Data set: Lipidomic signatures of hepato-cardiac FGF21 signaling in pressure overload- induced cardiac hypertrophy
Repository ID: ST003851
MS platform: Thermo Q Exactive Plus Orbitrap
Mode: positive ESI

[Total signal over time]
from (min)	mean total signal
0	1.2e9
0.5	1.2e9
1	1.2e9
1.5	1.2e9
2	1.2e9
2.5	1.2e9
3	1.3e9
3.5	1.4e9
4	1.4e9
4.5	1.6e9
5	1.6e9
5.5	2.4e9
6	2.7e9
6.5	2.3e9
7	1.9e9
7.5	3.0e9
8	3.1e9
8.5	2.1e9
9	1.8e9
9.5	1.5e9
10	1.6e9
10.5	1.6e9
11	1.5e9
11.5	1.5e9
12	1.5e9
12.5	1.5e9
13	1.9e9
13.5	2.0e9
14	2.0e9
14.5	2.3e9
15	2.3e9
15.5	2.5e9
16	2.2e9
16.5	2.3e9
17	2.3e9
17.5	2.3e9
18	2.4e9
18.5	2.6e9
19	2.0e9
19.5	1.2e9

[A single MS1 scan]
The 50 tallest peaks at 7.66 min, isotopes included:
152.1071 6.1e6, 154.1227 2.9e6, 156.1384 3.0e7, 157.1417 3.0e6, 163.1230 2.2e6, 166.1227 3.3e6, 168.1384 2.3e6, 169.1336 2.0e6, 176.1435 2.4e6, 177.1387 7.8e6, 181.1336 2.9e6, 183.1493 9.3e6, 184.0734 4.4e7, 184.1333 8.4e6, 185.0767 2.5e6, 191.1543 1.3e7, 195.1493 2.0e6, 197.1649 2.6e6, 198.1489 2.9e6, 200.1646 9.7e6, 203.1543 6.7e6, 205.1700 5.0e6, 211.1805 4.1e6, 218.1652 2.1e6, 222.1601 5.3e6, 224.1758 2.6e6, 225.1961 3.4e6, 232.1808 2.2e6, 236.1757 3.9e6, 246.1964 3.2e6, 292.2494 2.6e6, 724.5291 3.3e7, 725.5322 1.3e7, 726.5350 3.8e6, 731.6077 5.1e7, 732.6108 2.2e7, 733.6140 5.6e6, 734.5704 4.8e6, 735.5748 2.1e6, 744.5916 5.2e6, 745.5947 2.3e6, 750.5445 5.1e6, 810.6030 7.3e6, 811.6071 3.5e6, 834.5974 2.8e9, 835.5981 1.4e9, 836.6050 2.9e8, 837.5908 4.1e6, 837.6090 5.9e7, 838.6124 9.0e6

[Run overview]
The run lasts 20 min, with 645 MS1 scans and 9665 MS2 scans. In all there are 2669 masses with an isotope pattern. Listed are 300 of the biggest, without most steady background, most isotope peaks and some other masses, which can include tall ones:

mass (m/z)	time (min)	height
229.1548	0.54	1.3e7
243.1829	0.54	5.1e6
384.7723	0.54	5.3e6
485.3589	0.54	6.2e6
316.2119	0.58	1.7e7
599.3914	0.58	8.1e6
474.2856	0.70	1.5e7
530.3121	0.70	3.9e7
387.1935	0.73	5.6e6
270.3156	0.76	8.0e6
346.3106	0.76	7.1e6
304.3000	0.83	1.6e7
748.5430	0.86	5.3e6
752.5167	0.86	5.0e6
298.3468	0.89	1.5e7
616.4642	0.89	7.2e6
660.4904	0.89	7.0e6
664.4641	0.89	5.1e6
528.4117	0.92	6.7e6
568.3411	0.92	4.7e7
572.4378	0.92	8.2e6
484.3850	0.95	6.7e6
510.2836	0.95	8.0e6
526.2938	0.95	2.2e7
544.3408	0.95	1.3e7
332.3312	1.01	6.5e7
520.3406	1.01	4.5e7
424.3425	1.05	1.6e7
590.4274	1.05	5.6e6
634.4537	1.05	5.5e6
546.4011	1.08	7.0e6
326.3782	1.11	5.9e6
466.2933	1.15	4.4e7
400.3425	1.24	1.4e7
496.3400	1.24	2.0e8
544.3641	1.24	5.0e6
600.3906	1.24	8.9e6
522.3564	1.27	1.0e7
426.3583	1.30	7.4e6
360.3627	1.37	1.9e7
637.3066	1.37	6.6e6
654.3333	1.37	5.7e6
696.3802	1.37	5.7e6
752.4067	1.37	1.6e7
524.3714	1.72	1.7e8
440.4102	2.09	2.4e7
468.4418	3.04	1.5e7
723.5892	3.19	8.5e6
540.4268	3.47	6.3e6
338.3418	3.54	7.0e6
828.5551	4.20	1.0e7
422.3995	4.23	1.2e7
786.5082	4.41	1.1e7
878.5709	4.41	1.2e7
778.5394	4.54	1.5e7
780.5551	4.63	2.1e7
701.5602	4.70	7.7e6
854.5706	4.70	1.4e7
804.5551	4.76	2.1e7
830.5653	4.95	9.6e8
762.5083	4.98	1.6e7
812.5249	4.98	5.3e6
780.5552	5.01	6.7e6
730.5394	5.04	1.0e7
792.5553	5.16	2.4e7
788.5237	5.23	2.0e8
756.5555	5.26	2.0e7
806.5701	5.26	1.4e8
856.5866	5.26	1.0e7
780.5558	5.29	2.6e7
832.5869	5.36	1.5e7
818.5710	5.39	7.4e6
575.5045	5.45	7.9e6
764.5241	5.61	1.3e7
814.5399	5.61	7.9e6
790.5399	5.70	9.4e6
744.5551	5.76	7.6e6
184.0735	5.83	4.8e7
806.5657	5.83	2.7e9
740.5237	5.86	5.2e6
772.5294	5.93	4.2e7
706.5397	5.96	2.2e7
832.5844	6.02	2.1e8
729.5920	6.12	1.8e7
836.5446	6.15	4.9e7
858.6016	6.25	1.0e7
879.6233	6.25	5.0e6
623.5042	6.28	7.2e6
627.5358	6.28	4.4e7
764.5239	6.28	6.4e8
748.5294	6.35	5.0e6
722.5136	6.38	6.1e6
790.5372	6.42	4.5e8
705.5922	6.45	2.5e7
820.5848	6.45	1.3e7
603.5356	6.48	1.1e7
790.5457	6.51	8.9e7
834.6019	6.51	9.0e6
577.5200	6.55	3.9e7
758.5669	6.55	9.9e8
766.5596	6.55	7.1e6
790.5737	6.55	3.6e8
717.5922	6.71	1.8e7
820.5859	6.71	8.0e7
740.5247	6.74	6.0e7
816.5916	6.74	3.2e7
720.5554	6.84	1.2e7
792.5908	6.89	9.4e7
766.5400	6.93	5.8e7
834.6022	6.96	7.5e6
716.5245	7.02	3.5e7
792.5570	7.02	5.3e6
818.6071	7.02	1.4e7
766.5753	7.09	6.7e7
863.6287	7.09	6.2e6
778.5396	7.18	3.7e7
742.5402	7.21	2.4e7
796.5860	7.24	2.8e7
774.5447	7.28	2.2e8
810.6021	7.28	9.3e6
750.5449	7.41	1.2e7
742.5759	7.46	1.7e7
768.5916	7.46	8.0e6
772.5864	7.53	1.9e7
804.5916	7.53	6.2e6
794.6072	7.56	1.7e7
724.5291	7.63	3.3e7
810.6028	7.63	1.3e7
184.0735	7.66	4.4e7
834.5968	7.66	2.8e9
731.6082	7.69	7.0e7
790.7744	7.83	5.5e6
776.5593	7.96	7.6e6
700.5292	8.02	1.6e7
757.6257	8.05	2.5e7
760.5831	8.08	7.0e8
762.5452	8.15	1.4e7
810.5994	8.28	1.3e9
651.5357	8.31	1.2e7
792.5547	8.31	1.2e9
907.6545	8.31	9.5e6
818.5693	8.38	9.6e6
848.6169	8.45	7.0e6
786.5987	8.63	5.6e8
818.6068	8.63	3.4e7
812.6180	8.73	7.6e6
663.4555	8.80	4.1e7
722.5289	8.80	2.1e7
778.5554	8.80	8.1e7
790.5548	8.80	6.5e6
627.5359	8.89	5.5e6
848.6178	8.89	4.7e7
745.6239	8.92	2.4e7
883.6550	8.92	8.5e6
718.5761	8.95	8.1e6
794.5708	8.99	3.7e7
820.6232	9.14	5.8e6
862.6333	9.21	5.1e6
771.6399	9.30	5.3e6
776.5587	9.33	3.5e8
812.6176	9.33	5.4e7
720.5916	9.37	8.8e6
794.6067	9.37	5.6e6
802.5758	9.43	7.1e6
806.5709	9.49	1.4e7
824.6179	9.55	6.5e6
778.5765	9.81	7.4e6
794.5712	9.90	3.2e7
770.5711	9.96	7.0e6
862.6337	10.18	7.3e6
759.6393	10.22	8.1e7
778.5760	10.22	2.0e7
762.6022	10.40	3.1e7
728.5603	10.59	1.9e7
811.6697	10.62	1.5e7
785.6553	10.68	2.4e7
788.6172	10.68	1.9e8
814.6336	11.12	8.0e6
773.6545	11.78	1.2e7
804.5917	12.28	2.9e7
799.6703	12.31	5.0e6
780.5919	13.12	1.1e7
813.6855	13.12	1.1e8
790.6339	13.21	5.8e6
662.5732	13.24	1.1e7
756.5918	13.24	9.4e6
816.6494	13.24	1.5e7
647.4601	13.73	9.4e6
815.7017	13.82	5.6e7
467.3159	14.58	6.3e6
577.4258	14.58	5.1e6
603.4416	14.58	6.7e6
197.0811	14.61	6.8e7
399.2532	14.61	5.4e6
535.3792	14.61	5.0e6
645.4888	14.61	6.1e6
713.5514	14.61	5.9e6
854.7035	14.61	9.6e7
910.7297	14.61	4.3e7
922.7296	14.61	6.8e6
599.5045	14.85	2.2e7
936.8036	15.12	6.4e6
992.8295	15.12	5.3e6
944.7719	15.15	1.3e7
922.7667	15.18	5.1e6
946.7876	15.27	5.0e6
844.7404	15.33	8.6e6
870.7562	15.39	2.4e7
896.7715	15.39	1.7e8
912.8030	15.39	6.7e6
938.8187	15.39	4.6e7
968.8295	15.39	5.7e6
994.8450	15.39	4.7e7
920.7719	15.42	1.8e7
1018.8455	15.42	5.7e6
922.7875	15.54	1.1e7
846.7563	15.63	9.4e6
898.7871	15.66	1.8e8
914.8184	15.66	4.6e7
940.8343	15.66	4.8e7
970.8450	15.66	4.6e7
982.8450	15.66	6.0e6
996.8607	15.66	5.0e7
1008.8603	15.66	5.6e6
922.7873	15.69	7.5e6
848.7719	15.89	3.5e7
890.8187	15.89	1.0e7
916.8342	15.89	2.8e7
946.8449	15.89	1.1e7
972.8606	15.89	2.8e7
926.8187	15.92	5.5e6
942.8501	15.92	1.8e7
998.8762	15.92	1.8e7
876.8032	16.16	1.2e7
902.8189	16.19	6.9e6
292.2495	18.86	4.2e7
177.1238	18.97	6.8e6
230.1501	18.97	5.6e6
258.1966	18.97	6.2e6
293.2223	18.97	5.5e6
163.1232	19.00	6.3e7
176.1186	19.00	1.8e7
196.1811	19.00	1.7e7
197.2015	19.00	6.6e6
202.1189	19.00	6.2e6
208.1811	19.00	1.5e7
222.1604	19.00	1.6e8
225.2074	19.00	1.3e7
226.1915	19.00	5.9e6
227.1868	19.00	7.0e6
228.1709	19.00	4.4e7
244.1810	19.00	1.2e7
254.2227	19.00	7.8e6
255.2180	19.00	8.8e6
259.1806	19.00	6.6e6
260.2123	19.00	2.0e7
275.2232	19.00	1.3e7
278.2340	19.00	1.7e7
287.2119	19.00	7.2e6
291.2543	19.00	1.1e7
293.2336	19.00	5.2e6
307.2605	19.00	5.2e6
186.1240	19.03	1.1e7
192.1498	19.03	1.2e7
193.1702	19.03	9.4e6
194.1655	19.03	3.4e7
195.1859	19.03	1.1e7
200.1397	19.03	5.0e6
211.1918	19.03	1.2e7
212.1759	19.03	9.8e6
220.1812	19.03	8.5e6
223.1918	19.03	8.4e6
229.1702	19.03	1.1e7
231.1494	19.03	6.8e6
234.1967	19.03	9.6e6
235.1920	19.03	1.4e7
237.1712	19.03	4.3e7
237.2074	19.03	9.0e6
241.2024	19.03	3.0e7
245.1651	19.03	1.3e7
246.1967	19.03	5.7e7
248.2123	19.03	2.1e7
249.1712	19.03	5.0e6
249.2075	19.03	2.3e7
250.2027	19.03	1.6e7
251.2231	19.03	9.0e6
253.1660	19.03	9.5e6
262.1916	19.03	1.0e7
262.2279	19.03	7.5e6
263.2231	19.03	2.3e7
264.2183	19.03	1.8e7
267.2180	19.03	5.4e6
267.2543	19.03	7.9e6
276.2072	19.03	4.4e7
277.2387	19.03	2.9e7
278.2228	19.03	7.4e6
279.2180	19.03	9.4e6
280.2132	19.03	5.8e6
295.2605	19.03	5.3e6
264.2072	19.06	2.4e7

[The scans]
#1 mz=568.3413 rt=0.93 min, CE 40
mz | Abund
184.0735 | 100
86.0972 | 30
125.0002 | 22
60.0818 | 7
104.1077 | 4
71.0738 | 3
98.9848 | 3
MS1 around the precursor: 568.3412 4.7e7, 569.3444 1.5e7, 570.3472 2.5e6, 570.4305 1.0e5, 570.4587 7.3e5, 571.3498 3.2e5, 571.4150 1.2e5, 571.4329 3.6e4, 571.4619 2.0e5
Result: Level 3: LPC 22:6 | C30H50NO7P | [M+H]+. The chain is known only by its carbons and double bonds.
Fragment ions: 184.0735: C5H15NO4P+ | 125.0002: C2H6O4P+ | 86.0972: C5H12N+ | 60.0818: C3H10N+

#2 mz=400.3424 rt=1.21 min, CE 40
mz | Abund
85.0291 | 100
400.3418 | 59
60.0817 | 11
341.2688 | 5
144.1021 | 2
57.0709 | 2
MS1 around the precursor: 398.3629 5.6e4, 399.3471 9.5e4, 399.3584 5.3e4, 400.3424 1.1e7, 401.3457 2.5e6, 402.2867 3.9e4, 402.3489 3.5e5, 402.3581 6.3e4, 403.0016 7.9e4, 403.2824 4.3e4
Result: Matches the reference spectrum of CAR 16:0: C23H46NO4, ion [M]+. Branching and the place of the chain on the backbone are not determined. Class: acylcarnitine.
Fragment ions: 400.3418: C23H46NO4+ (precursor) | 144.1021: C7H14NO2+ | 85.0291: C4H5O2+ | 60.0817: C3H10N+ | 57.0709: C4H9+

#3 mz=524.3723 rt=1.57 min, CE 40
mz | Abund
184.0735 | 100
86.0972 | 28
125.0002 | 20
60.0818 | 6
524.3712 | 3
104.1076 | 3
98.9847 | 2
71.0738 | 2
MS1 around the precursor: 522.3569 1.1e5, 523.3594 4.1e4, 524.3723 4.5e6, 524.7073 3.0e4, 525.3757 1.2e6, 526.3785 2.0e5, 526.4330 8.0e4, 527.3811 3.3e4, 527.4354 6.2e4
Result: [M+H]+ of LPC 18:0, C26H54NO7P (rule-based lipid annotation). Branching and the place of the chain on the backbone are not determined.
Fragment ions: 524.3712: C26H55NO7P+ (precursor) | 184.0735: C5H15NO4P+ | 125.0002: C2H6O4P+ | 86.0972: C5H12N+ | 60.0818: C3H10N+

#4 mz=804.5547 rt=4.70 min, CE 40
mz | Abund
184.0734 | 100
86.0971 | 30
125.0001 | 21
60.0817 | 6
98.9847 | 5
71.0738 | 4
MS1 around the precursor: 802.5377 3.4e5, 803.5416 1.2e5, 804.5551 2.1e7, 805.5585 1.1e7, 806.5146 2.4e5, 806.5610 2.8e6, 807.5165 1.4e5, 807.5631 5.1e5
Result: PC 38:7, C46H78NO8P, [M+H]+; phosphatidylcholine by its class-specific fragments. Only the total of carbons and double bonds is known.
Fragment ions: 184.0734: C5H15NO4P+ | 125.0001: C2H6O4P+ | 98.9847: H4O4P+ | 86.0971: C5H12N+ | 60.0817: C3H10N+

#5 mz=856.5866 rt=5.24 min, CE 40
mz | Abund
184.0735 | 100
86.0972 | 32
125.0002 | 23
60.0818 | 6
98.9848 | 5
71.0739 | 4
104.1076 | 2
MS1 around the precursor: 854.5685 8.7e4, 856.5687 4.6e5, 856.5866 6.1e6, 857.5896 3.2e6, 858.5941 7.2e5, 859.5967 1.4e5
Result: PC 42:9, C50H82NO8P, [M+H]+; phosphatidylcholine by its class-specific fragments. Sum composition; the individual chains are not resolved.
Fragment ions: 184.0735: C5H15NO4P+ | 125.0002: C2H6O4P+ | 98.9848: H4O4P+ | 86.0972: C5H12N+ | 60.0818: C3H10N+

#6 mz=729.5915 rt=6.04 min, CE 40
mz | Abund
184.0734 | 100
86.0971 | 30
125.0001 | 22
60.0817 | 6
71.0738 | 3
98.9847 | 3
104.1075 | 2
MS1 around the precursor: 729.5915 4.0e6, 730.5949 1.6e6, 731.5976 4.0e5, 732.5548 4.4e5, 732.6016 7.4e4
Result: Lipid: SM 36:2;O2 (C41H81N2O6P, [M+H]+). Sum composition; the individual chains are not resolved.
Fragment ions: 184.0734: C5H15NO4P+ | 125.0001: C2H6O4P+ | 86.0971: C5H12N+ | 60.0817: C3H10N+

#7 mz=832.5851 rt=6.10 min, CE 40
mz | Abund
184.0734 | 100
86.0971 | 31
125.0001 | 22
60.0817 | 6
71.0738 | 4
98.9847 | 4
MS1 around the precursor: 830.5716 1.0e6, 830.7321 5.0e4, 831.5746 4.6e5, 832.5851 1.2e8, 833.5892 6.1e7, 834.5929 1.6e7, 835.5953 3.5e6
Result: Level 3: PC 40:7 | C48H82NO8P | [M+H]+.
Fragment ions: 184.0734: C5H15NO4P+ | 125.0001: C2H6O4P+ | 86.0971: C5H12N+ | 60.0817: C3H10N+

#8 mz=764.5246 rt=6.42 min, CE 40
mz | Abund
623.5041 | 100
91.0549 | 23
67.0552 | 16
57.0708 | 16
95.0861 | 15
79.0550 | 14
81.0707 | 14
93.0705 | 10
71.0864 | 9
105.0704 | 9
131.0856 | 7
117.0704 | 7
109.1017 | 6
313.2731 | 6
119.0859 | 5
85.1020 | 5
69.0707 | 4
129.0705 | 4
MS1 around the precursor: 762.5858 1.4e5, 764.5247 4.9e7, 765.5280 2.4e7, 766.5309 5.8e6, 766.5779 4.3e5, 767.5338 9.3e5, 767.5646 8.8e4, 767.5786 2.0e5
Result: PE 38:6, C43H74NO8P, [M+H]+; phosphatidylethanolamine by its class-specific fragments. Sum composition; the individual chains are not resolved.
Fragment ions: 131.0856: C10H11+ | 129.0705: C10H9+ | 119.0859: C9H11+ | 117.0704: C9H9+ | 109.1017: C8H13+ | 105.0704: C8H9+ | 95.0861: C7H11+ | 93.0705: C7H9+ | 91.0549: C7H7+ | 85.1020: C6H13+ | 81.0707: C6H9+ | 79.0550: C6H7+ | 71.0864: C5H11+ | 69.0707: C5H9+ | 67.0552: C5H7+ | 57.0708: C4H9+

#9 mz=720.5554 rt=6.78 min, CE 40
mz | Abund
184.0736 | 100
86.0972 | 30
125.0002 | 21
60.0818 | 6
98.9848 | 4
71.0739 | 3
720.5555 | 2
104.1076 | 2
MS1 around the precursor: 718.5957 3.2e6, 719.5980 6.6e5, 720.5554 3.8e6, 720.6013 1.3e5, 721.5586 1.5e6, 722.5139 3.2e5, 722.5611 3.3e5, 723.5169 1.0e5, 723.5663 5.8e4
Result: Lipid: PC 31:0 (C39H78NO8P, [M+H]+). Sum composition; the individual chains are not resolved.
Fragment ions: 720.5555: C39H79NO8P+ (precursor) | 184.0736: C5H15NO4P+ | 125.0002: C2H6O4P+ | 86.0972: C5H12N+ | 60.0818: C3H10N+

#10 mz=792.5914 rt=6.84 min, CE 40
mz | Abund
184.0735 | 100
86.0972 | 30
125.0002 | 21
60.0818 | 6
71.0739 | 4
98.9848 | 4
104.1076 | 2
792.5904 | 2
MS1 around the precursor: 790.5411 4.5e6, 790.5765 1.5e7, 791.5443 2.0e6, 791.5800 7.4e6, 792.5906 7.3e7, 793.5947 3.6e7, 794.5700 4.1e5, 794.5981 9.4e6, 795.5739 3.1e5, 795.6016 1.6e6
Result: [M+H]+ of PC O-38:6, C46H82NO7P (rule-based lipid annotation). Only the total of carbons and double bonds is known.
Fragment ions: 792.5904: C46H83NO7P+ (precursor) | 184.0735: C5H15NO4P+ | 125.0002: C2H6O4P+ | 98.9848: H4O4P+ | 86.0972: C5H12N+ | 60.0818: C3H10N+

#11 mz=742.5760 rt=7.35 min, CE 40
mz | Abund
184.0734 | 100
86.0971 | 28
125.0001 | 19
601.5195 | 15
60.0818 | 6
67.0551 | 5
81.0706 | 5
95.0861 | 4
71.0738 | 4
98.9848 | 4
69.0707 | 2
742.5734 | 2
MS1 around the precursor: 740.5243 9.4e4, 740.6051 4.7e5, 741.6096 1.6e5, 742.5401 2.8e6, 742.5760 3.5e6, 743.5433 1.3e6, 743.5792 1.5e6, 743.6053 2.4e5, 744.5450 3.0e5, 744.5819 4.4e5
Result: ether phosphatidylcholine; PC O-34:3; C42H80NO7P; [M+H]+.
Fragment ions: 742.5734: C42H81NO7P+ (precursor) | 184.0734: C5H15NO4P+ | 125.0001: C2H6O4P+ | 95.0861: C7H11+ | 86.0971: C5H12N+ | 81.0706: C6H9+ | 67.0551: C5H7+ | 60.0818: C3H10N+

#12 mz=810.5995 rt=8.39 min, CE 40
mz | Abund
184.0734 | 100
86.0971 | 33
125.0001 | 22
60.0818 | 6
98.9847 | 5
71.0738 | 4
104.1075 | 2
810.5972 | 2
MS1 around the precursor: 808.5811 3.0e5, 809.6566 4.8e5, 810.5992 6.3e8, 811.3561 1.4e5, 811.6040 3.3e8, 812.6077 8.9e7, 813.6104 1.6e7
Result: Fragments are those of a phosphatidylcholine. Mass fits PC 38:4, C46H84NO8P, as [M+H]+.
Fragment ions: 810.5972: C46H85NO8P+ (precursor) | 184.0734: C5H15NO4P+ | 125.0001: C2H6O4P+ | 98.9847: H4O4P+ | 86.0971: C5H12N+ | 60.0818: C3H10N+

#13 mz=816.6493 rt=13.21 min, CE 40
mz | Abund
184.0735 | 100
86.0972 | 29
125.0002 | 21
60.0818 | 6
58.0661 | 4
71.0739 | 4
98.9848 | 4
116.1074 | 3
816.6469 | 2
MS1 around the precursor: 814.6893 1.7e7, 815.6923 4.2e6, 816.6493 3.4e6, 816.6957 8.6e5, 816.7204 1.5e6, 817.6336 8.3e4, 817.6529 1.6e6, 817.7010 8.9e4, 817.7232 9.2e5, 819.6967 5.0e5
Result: [M+H]+ of PC 38:1, C46H90NO8P (rule-based lipid annotation). Sum composition; the individual chains are not resolved.
Fragment ions: 816.6469: C46H91NO8P+ (precursor) | 184.0735: C5H15NO4P+ | 125.0002: C2H6O4P+ | 86.0972: C5H12N+ | 60.0818: C3H10N+

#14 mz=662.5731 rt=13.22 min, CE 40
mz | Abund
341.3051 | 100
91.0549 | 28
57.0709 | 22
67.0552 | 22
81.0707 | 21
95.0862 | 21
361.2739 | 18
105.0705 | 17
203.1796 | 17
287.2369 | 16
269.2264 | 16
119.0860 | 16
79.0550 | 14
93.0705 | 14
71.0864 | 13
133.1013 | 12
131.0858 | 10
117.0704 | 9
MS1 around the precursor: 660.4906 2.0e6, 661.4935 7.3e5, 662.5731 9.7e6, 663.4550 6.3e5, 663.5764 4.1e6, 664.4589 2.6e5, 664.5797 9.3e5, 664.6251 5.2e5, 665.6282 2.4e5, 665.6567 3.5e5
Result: diacylglycerol; DG 18:0_20:4; C41H72O5; [M+NH4]+.
Fragment ions: 203.1796: C15H23+ | 133.1013: C10H13+ | 131.0858: C10H11+ | 119.0860: C9H11+ | 117.0704: C9H9+ | 105.0705: C8H9+ | 95.0862: C7H11+ | 93.0705: C7H9+ | 91.0549: C7H7+ | 81.0707: C6H9+ | 79.0550: C6H7+ | 71.0864: C5H11+ | 67.0552: C5H7+ | 57.0709: C4H9+

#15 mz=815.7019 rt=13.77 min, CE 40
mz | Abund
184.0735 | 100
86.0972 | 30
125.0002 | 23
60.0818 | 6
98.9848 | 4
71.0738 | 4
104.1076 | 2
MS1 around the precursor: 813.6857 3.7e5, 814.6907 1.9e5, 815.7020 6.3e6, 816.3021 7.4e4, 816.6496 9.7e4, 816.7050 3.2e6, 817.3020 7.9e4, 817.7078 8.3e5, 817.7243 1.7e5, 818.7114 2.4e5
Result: [M+H]+ of SM 42:1;O2, C47H95N2O6P (rule-based lipid annotation).
Fragment ions: 184.0735: C5H15NO4P+ | 125.0002: C2H6O4P+ | 98.9848: H4O4P+ | 86.0972: C5H12N+ | 60.0818: C3H10N+

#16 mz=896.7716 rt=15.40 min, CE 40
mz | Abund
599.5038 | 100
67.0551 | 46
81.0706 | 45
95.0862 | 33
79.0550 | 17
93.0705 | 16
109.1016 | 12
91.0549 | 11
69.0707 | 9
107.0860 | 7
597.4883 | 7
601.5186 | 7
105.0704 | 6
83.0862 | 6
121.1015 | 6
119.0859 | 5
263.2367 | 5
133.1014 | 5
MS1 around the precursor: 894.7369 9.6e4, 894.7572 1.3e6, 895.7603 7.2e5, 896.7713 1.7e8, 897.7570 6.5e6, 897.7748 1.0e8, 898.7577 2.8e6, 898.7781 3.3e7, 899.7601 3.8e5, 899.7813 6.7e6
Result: Level 3: TG 54:6 | C57H98O6 | [M+NH4]+.
Fragment ions: 597.4883: C39H65O4+ | 133.1014: C10H13+ | 121.1015: C9H13+ | 119.0859: C9H11+ | 109.1016: C8H13+ | 107.0860: C8H11+ | 105.0704: C8H9+ | 95.0862: C7H11+ | 93.0705: C7H9+ | 91.0549: C7H7+ | 83.0862: C6H11+ | 81.0706: C6H9+ | 79.0550: C6H7+ | 69.0707: C5H9+ | 67.0551: C5H7+

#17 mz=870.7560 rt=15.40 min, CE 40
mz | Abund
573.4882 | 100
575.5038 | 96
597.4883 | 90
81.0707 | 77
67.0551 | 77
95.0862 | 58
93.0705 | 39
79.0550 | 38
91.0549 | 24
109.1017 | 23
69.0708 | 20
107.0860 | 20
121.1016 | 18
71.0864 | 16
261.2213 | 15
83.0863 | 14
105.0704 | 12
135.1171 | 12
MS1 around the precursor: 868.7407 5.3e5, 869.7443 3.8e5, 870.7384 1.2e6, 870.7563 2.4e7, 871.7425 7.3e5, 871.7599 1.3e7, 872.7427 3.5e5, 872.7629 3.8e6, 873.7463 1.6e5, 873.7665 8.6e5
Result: [M+NH4]+ of TG 52:5, C55H96O6 (rule-based lipid annotation). Only the total of carbons and double bonds is known.
Fragment ions: 597.4883: C39H65O4+ | 135.1171: C10H15+ | 121.1016: C9H13+ | 109.1017: C8H13+ | 107.0860: C8H11+ | 105.0704: C8H9+ | 95.0862: C7H11+ | 93.0705: C7H9+ | 91.0549: C7H7+ | 83.0863: C6H11+ | 81.0707: C6H9+ | 79.0550: C6H7+ | 71.0864: C5H11+ | 69.0708: C5H9+ | 67.0551: C5H7+

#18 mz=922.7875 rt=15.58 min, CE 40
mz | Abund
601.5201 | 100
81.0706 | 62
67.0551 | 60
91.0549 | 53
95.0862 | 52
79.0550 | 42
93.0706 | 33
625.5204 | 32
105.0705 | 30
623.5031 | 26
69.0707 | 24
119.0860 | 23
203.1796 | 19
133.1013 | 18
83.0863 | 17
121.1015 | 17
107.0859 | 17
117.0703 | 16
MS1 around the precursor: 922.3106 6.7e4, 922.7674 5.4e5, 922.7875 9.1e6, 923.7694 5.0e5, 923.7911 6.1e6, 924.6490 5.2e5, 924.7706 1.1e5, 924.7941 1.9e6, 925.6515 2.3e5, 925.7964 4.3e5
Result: triacylglycerol; TG 56:7; C59H100O6; [M+NH4]+. Sum composition; the individual chains are not resolved.
Fragment ions: 625.5204: C41H69O4+ | 601.5201: C39H69O4+ | 203.1796: C15H23+ | 133.1013: C10H13+ | 121.1015: C9H13+ | 119.0860: C9H11+ | 117.0703: C9H9+ | 107.0859: C8H11+ | 105.0705: C8H9+ | 95.0862: C7H11+ | 93.0706: C7H9+ | 91.0549: C7H7+ | 83.0863: C6H11+ | 81.0706: C6H9+ | 79.0550: C6H7+ | 69.0707: C5H9+ | 67.0551: C5H7+

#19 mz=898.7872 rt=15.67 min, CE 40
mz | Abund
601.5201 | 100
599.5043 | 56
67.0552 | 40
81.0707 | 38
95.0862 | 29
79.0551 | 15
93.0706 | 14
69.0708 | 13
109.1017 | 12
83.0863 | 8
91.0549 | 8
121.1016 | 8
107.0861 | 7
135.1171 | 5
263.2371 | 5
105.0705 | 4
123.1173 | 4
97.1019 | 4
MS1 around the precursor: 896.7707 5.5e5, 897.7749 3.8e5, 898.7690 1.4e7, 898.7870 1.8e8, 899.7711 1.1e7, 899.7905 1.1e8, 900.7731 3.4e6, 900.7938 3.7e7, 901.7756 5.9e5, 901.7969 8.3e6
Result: triacylglycerol; TG 54:5; C57H100O6; [M+NH4]+.
Fragment ions: 601.5201: C39H69O4+ | 599.5043: C39H67O4+ | 135.1171: C10H15+ | 123.1173: C9H15+ | 121.1016: C9H13+ | 109.1017: C8H13+ | 107.0861: C8H11+ | 105.0705: C8H9+ | 97.1019: C7H13+ | 95.0862: C7H11+ | 93.0706: C7H9+ | 91.0549: C7H7+ | 83.0863: C6H11+ | 81.0707: C6H9+ | 79.0551: C6H7+ | 69.0708: C5H9+ | 67.0552: C5H7+

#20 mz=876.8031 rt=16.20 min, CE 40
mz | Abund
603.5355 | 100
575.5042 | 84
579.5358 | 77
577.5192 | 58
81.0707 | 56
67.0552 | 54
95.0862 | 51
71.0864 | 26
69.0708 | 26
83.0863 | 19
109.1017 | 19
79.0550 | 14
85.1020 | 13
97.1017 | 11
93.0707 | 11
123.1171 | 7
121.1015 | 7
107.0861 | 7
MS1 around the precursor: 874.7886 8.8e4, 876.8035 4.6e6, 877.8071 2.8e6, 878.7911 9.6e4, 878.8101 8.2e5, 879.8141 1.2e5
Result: triacylglycerol; TG 52:2; C55H102O6; [M+NH4]+. Only the total of carbons and double bonds is known.
Fragment ions: 603.5355: C39H71O4+ | 579.5358: C37H71O4+ | 575.5042: C37H67O4+ | 123.1171: C9H15+ | 121.1015: C9H13+ | 109.1017: C8H13+ | 107.0861: C8H11+ | 97.1017: C7H13+ | 95.0862: C7H11+ | 93.0707: C7H9+ | 85.1020: C6H13+ | 83.0863: C6H11+ | 81.0707: C6H9+ | 79.0550: C6H7+ | 71.0864: C5H11+ | 69.0708: C5H9+ | 67.0552: C5H7+

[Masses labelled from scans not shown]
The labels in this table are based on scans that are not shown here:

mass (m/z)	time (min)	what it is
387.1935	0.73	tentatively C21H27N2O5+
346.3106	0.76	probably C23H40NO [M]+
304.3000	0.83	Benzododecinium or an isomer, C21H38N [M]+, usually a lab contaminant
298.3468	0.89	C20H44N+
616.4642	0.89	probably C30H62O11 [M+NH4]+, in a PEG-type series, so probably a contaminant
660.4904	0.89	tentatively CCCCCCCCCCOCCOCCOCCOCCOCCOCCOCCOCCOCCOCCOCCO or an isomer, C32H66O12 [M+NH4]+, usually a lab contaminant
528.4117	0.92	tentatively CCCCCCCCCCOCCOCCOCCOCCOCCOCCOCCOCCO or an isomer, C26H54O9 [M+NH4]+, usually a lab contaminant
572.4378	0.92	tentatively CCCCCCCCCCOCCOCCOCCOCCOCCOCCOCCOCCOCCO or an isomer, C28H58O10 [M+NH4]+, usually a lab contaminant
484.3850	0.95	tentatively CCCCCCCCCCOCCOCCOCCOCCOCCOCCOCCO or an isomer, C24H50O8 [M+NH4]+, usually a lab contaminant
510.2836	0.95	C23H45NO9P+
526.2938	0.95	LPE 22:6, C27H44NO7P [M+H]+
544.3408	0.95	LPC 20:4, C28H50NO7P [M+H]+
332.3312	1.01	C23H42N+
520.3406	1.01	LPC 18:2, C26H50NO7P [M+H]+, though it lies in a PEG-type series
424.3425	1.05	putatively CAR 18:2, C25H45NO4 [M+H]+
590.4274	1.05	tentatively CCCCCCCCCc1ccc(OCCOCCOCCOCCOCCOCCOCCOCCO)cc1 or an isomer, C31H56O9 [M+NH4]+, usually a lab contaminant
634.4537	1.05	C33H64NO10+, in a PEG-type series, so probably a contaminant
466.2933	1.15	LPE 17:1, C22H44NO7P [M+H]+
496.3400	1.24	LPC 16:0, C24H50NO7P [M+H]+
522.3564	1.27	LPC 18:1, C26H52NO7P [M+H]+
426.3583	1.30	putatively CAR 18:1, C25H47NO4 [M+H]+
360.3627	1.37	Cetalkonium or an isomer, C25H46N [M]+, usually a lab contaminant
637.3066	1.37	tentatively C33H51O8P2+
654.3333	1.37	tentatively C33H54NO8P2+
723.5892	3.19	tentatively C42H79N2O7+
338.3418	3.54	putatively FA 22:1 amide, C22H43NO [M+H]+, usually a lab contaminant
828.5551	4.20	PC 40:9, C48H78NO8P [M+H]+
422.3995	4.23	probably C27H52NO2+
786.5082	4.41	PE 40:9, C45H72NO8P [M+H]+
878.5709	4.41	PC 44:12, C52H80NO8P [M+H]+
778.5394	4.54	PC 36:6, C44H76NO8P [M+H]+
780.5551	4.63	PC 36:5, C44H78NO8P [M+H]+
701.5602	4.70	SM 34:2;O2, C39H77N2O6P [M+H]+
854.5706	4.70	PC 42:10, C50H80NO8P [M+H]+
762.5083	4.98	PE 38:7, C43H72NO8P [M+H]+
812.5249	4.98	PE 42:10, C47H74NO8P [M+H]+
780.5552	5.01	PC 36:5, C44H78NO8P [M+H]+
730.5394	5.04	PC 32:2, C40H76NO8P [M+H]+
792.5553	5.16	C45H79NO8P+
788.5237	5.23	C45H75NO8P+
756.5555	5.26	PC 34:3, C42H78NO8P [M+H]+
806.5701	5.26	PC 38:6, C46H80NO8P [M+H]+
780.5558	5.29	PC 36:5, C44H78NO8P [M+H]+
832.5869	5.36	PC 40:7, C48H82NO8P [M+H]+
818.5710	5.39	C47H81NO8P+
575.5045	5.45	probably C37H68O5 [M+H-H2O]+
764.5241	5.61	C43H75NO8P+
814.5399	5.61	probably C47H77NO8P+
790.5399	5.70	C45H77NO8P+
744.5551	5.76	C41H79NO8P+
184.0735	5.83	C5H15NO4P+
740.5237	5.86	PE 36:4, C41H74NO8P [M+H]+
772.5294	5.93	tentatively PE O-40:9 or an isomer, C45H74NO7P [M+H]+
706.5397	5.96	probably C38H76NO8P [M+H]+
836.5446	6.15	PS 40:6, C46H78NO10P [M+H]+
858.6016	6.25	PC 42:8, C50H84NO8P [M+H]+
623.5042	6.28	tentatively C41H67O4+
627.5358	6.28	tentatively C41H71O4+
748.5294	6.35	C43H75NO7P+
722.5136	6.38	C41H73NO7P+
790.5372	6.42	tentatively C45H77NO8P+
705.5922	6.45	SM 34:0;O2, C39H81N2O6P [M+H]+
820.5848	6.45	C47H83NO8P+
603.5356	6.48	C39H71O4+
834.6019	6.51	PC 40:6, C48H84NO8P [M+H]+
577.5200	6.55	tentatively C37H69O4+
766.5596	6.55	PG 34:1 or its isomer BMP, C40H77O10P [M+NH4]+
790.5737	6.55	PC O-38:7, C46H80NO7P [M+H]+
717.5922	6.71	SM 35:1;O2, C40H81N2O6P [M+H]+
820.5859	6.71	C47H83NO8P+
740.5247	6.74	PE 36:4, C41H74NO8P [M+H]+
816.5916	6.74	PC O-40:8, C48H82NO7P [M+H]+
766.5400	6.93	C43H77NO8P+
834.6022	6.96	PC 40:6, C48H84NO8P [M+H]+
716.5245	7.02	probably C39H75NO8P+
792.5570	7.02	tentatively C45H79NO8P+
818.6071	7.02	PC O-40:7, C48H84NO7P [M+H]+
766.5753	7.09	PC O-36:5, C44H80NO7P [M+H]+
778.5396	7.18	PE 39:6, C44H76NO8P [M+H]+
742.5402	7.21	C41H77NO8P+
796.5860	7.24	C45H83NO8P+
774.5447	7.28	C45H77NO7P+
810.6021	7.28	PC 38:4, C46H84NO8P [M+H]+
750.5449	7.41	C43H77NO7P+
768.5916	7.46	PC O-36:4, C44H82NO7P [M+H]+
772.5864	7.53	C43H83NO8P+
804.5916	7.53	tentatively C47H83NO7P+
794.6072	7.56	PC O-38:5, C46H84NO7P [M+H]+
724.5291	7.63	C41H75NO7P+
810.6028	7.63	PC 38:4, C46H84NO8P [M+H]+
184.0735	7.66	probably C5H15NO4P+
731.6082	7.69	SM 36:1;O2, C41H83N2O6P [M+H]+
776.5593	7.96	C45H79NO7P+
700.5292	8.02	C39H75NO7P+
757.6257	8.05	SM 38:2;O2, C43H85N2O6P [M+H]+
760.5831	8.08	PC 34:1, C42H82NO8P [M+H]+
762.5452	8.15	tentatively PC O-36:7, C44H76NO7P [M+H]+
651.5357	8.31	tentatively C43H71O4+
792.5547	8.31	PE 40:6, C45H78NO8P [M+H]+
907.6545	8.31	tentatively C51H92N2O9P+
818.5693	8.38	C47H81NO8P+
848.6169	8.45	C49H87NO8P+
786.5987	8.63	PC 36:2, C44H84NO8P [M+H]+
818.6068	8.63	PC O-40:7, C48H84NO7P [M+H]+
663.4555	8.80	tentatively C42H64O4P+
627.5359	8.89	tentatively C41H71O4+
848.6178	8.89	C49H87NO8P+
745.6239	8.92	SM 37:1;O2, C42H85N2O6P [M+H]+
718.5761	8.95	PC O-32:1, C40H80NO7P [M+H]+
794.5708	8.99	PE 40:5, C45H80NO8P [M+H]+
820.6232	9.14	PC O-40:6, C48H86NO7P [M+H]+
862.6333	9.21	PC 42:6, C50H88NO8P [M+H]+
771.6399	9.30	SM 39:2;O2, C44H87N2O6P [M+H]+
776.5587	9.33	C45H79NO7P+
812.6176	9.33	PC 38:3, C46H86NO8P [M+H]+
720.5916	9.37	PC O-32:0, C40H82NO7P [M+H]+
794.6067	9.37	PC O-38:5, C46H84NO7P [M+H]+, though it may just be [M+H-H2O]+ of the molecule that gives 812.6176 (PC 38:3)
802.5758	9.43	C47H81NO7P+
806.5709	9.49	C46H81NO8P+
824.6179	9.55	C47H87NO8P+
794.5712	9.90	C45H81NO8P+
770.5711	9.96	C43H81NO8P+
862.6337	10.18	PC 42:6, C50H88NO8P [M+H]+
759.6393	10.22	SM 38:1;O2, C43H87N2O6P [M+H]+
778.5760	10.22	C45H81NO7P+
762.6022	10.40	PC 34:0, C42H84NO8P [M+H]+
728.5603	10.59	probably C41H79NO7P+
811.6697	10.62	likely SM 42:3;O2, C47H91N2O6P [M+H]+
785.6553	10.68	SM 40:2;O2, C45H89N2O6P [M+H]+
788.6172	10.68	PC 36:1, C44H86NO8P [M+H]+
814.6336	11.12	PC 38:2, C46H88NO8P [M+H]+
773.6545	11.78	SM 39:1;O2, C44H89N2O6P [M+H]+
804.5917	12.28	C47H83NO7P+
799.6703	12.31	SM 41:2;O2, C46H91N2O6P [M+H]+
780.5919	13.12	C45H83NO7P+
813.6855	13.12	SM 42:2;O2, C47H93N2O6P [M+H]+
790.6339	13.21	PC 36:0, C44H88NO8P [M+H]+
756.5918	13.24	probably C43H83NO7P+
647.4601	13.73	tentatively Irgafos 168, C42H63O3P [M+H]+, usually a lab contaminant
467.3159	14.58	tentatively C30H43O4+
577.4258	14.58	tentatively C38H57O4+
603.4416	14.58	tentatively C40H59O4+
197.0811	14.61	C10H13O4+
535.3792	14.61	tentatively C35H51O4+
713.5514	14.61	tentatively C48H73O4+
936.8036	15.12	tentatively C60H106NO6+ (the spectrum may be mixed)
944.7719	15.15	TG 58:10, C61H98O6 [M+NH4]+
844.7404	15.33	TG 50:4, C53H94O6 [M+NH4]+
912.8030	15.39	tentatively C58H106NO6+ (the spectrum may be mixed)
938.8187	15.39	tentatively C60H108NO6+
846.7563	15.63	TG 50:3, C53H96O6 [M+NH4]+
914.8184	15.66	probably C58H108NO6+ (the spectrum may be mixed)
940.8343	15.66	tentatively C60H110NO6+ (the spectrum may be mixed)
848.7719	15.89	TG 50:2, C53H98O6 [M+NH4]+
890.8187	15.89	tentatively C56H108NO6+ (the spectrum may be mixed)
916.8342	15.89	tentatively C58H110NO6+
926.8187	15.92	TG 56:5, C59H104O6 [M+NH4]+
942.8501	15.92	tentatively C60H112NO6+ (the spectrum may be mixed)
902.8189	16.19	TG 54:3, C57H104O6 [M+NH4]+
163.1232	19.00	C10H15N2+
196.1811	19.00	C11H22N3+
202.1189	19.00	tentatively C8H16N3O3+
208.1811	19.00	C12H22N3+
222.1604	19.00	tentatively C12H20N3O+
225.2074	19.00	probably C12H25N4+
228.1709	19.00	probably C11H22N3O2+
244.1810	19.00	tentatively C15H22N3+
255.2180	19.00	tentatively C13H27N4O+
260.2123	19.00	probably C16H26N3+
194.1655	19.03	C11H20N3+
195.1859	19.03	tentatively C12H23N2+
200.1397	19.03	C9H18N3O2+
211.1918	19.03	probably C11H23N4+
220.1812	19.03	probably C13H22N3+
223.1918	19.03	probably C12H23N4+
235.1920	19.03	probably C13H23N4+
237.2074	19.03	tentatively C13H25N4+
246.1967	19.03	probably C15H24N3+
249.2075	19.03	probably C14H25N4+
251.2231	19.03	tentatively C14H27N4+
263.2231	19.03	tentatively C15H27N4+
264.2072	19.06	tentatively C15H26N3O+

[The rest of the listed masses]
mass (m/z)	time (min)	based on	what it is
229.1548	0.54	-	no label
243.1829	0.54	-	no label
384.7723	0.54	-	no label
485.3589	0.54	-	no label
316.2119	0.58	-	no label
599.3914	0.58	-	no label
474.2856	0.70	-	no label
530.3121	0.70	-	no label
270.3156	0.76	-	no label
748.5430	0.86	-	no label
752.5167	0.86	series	likely a PEG-type polymer or detergent, in a series 44.026 Da apart in neutral mass
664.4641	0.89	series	likely a PEG-type polymer or detergent, in a series 44.026 Da apart in neutral mass
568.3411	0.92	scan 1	LPC 22:6, C30H50NO7P [M+H]+
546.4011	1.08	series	likely a PEG-type polymer or detergent, in a series 44.026 Da apart in neutral mass
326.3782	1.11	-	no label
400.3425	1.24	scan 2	putatively CAR 16:0, C23H46NO4 [M]+
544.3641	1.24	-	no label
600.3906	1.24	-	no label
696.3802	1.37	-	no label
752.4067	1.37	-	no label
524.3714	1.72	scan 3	LPC 18:0, C26H54NO7P [M+H]+
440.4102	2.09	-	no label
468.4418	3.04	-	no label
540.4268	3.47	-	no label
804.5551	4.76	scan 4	PC 38:7, C46H78NO8P [M+H]+
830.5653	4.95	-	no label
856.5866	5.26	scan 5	PC 42:9, C50H82NO8P [M+H]+
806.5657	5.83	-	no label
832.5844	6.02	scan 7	PC 40:7, C48H82NO8P [M+H]+
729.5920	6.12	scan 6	SM 36:2;O2, C41H81N2O6P [M+H]+
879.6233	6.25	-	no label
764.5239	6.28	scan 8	PE 38:6, C43H74NO8P [M+H]+
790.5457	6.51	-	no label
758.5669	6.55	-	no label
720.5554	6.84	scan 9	PC 31:0, C39H78NO8P [M+H]+
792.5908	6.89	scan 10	PC O-38:6, C46H82NO7P [M+H]+
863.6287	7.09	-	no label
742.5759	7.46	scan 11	PC O-34:3, C42H80NO7P [M+H]+
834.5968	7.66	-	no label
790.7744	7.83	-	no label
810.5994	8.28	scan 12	PC 38:4, C46H84NO8P [M+H]+
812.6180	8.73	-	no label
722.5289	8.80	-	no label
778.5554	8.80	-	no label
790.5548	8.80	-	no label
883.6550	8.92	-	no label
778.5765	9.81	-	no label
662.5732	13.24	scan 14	DG 18:0_20:4, C41H72O5 [M+NH4]+
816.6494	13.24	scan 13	PC 38:1, C46H90NO8P [M+H]+
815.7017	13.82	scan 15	SM 42:1;O2, C47H95N2O6P [M+H]+
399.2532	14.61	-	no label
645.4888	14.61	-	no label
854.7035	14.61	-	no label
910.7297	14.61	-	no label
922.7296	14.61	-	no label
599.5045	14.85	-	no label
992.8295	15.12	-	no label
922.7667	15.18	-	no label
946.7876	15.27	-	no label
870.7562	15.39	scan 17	TG 52:5, C55H96O6 [M+NH4]+
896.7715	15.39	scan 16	TG 54:6, C57H98O6 [M+NH4]+
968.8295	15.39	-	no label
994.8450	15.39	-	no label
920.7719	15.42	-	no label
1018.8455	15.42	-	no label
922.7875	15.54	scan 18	TG 56:7, C59H100O6 [M+NH4]+
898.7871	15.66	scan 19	TG 54:5, C57H100O6 [M+NH4]+
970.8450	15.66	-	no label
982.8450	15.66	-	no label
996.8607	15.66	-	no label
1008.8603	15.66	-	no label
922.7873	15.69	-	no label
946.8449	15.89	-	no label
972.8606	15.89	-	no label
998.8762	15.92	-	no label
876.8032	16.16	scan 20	TG 52:2, C55H102O6 [M+NH4]+
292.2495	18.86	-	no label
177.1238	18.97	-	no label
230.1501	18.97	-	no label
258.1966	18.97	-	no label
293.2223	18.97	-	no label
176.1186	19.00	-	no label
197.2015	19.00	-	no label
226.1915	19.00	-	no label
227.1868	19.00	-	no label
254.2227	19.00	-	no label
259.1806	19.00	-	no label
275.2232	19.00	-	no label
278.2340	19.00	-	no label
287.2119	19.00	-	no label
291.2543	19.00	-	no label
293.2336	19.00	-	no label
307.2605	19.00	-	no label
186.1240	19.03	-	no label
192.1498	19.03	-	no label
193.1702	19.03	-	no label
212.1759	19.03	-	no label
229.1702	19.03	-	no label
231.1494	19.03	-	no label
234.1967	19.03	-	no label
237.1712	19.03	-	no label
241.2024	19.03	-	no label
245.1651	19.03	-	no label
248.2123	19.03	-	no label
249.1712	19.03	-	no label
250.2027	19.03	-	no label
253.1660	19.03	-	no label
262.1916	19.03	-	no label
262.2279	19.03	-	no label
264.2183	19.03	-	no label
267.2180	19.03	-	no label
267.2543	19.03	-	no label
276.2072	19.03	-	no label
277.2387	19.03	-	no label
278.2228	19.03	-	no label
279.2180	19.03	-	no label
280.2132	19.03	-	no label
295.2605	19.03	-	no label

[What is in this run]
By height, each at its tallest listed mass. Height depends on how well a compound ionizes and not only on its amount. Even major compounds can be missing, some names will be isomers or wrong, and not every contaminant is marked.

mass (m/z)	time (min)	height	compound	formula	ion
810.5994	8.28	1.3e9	PC 38:4	C46H84NO8P	[M+H]+
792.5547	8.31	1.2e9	PE 40:6	C45H78NO8P	[M+H]+
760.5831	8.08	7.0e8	PC 34:1	C42H82NO8P	[M+H]+
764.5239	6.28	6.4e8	PE 38:6	C43H74NO8P	[M+H]+
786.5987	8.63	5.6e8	PC 36:2	C44H84NO8P	[M+H]+
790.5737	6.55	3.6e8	PC O-38:7	C46H80NO7P	[M+H]+
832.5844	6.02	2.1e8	PC 40:7	C48H82NO8P	[M+H]+
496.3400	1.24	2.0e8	LPC 16:0	C24H50NO7P	[M+H]+
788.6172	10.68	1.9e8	PC 36:1	C44H86NO8P	[M+H]+
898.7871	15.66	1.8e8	TG 54:5	C57H100O6	[M+NH4]+
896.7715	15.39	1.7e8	TG 54:6	C57H98O6	[M+NH4]+
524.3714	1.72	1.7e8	LPC 18:0	C26H54NO7P	[M+H]+
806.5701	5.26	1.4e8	PC 38:6	C46H80NO8P	[M+H]+
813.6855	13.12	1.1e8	SM 42:2;O2	C47H93N2O6P	[M+H]+
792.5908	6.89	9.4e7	PC O-38:6	C46H82NO7P	[M+H]+
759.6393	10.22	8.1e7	SM 38:1;O2	C43H87N2O6P	[M+H]+
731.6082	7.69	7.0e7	SM 36:1;O2	C41H83N2O6P	[M+H]+
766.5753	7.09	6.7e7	PC O-36:5	C44H80NO7P	[M+H]+
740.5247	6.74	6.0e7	PE 36:4	C41H74NO8P	[M+H]+
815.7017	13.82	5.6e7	SM 42:1;O2	C47H95N2O6P	[M+H]+
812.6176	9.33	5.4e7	PC 38:3	C46H86NO8P	[M+H]+
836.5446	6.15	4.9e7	PS 40:6	C46H78NO10P	[M+H]+
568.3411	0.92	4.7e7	LPC 22:6	C30H50NO7P	[M+H]+
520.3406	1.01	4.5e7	LPC 18:2	C26H50NO7P	[M+H]+
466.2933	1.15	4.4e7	LPE 17:1	C22H44NO7P	[M+H]+
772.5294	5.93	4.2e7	tentatively PE O-40:9 or an isomer	C45H74NO7P	[M+H]+
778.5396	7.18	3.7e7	PE 39:6	C44H76NO8P	[M+H]+
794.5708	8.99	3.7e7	PE 40:5	C45H80NO8P	[M+H]+
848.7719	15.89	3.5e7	TG 50:2	C53H98O6	[M+NH4]+
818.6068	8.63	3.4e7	PC O-40:7	C48H84NO7P	[M+H]+
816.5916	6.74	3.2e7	PC O-40:8	C48H82NO7P	[M+H]+
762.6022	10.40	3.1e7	PC 34:0	C42H84NO8P	[M+H]+
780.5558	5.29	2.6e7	PC 36:5	C44H78NO8P	[M+H]+
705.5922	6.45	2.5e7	SM 34:0;O2	C39H81N2O6P	[M+H]+
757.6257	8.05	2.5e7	SM 38:2;O2	C43H85N2O6P	[M+H]+
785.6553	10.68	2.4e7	SM 40:2;O2	C45H89N2O6P	[M+H]+
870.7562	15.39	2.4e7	TG 52:5	C55H96O6	[M+NH4]+
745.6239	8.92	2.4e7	SM 37:1;O2	C42H85N2O6P	[M+H]+
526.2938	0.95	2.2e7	LPE 22:6	C27H44NO7P	[M+H]+
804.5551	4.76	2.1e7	PC 38:7	C46H78NO8P	[M+H]+
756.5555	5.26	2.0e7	PC 34:3	C42H78NO8P	[M+H]+
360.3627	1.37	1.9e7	Cetalkonium or an isomer, usually a lab contaminant	C25H46N	[M]+
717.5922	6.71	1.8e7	SM 35:1;O2	C40H81N2O6P	[M+H]+
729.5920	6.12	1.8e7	SM 36:2;O2	C41H81N2O6P	[M+H]+
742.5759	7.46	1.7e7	PC O-34:3	C42H80NO7P	[M+H]+
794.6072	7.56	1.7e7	PC O-38:5	C46H84NO7P	[M+H]+
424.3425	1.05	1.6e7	putatively CAR 18:2	C25H45NO4	[M+H]+
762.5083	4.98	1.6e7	PE 38:7	C43H72NO8P	[M+H]+
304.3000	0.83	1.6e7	Benzododecinium or an isomer, usually a lab contaminant	C21H38N	[M]+
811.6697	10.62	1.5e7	likely SM 42:3;O2	C47H91N2O6P	[M+H]+
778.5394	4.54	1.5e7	PC 36:6	C44H76NO8P	[M+H]+
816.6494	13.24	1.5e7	PC 38:1	C46H90NO8P	[M+H]+
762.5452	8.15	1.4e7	tentatively PC O-36:7	C44H76NO7P	[M+H]+
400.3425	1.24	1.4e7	putatively CAR 16:0	C23H46NO4	[M]+
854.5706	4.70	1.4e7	PC 42:10	C50H80NO8P	[M+H]+
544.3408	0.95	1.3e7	LPC 20:4	C28H50NO7P	[M+H]+
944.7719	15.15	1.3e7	TG 58:10	C61H98O6	[M+NH4]+
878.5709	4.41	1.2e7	PC 44:12	C52H80NO8P	[M+H]+
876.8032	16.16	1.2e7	TG 52:2	C55H102O6	[M+NH4]+
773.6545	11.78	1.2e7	SM 39:1;O2	C44H89N2O6P	[M+H]+
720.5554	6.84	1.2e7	PC 31:0	C39H78NO8P	[M+H]+
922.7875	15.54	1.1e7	TG 56:7	C59H100O6	[M+NH4]+
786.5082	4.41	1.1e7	PE 40:9	C45H72NO8P	[M+H]+
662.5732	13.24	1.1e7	DG 18:0_20:4	C41H72O5	[M+NH4]+
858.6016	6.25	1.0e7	PC 42:8	C50H84NO8P	[M+H]+
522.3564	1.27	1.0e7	LPC 18:1	C26H52NO7P	[M+H]+
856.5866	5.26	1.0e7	PC 42:9	C50H82NO8P	[M+H]+
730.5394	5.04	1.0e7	PC 32:2	C40H76NO8P	[M+H]+
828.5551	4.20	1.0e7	PC 40:9	C48H78NO8P	[M+H]+
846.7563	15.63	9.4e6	TG 50:3	C53H96O6	[M+NH4]+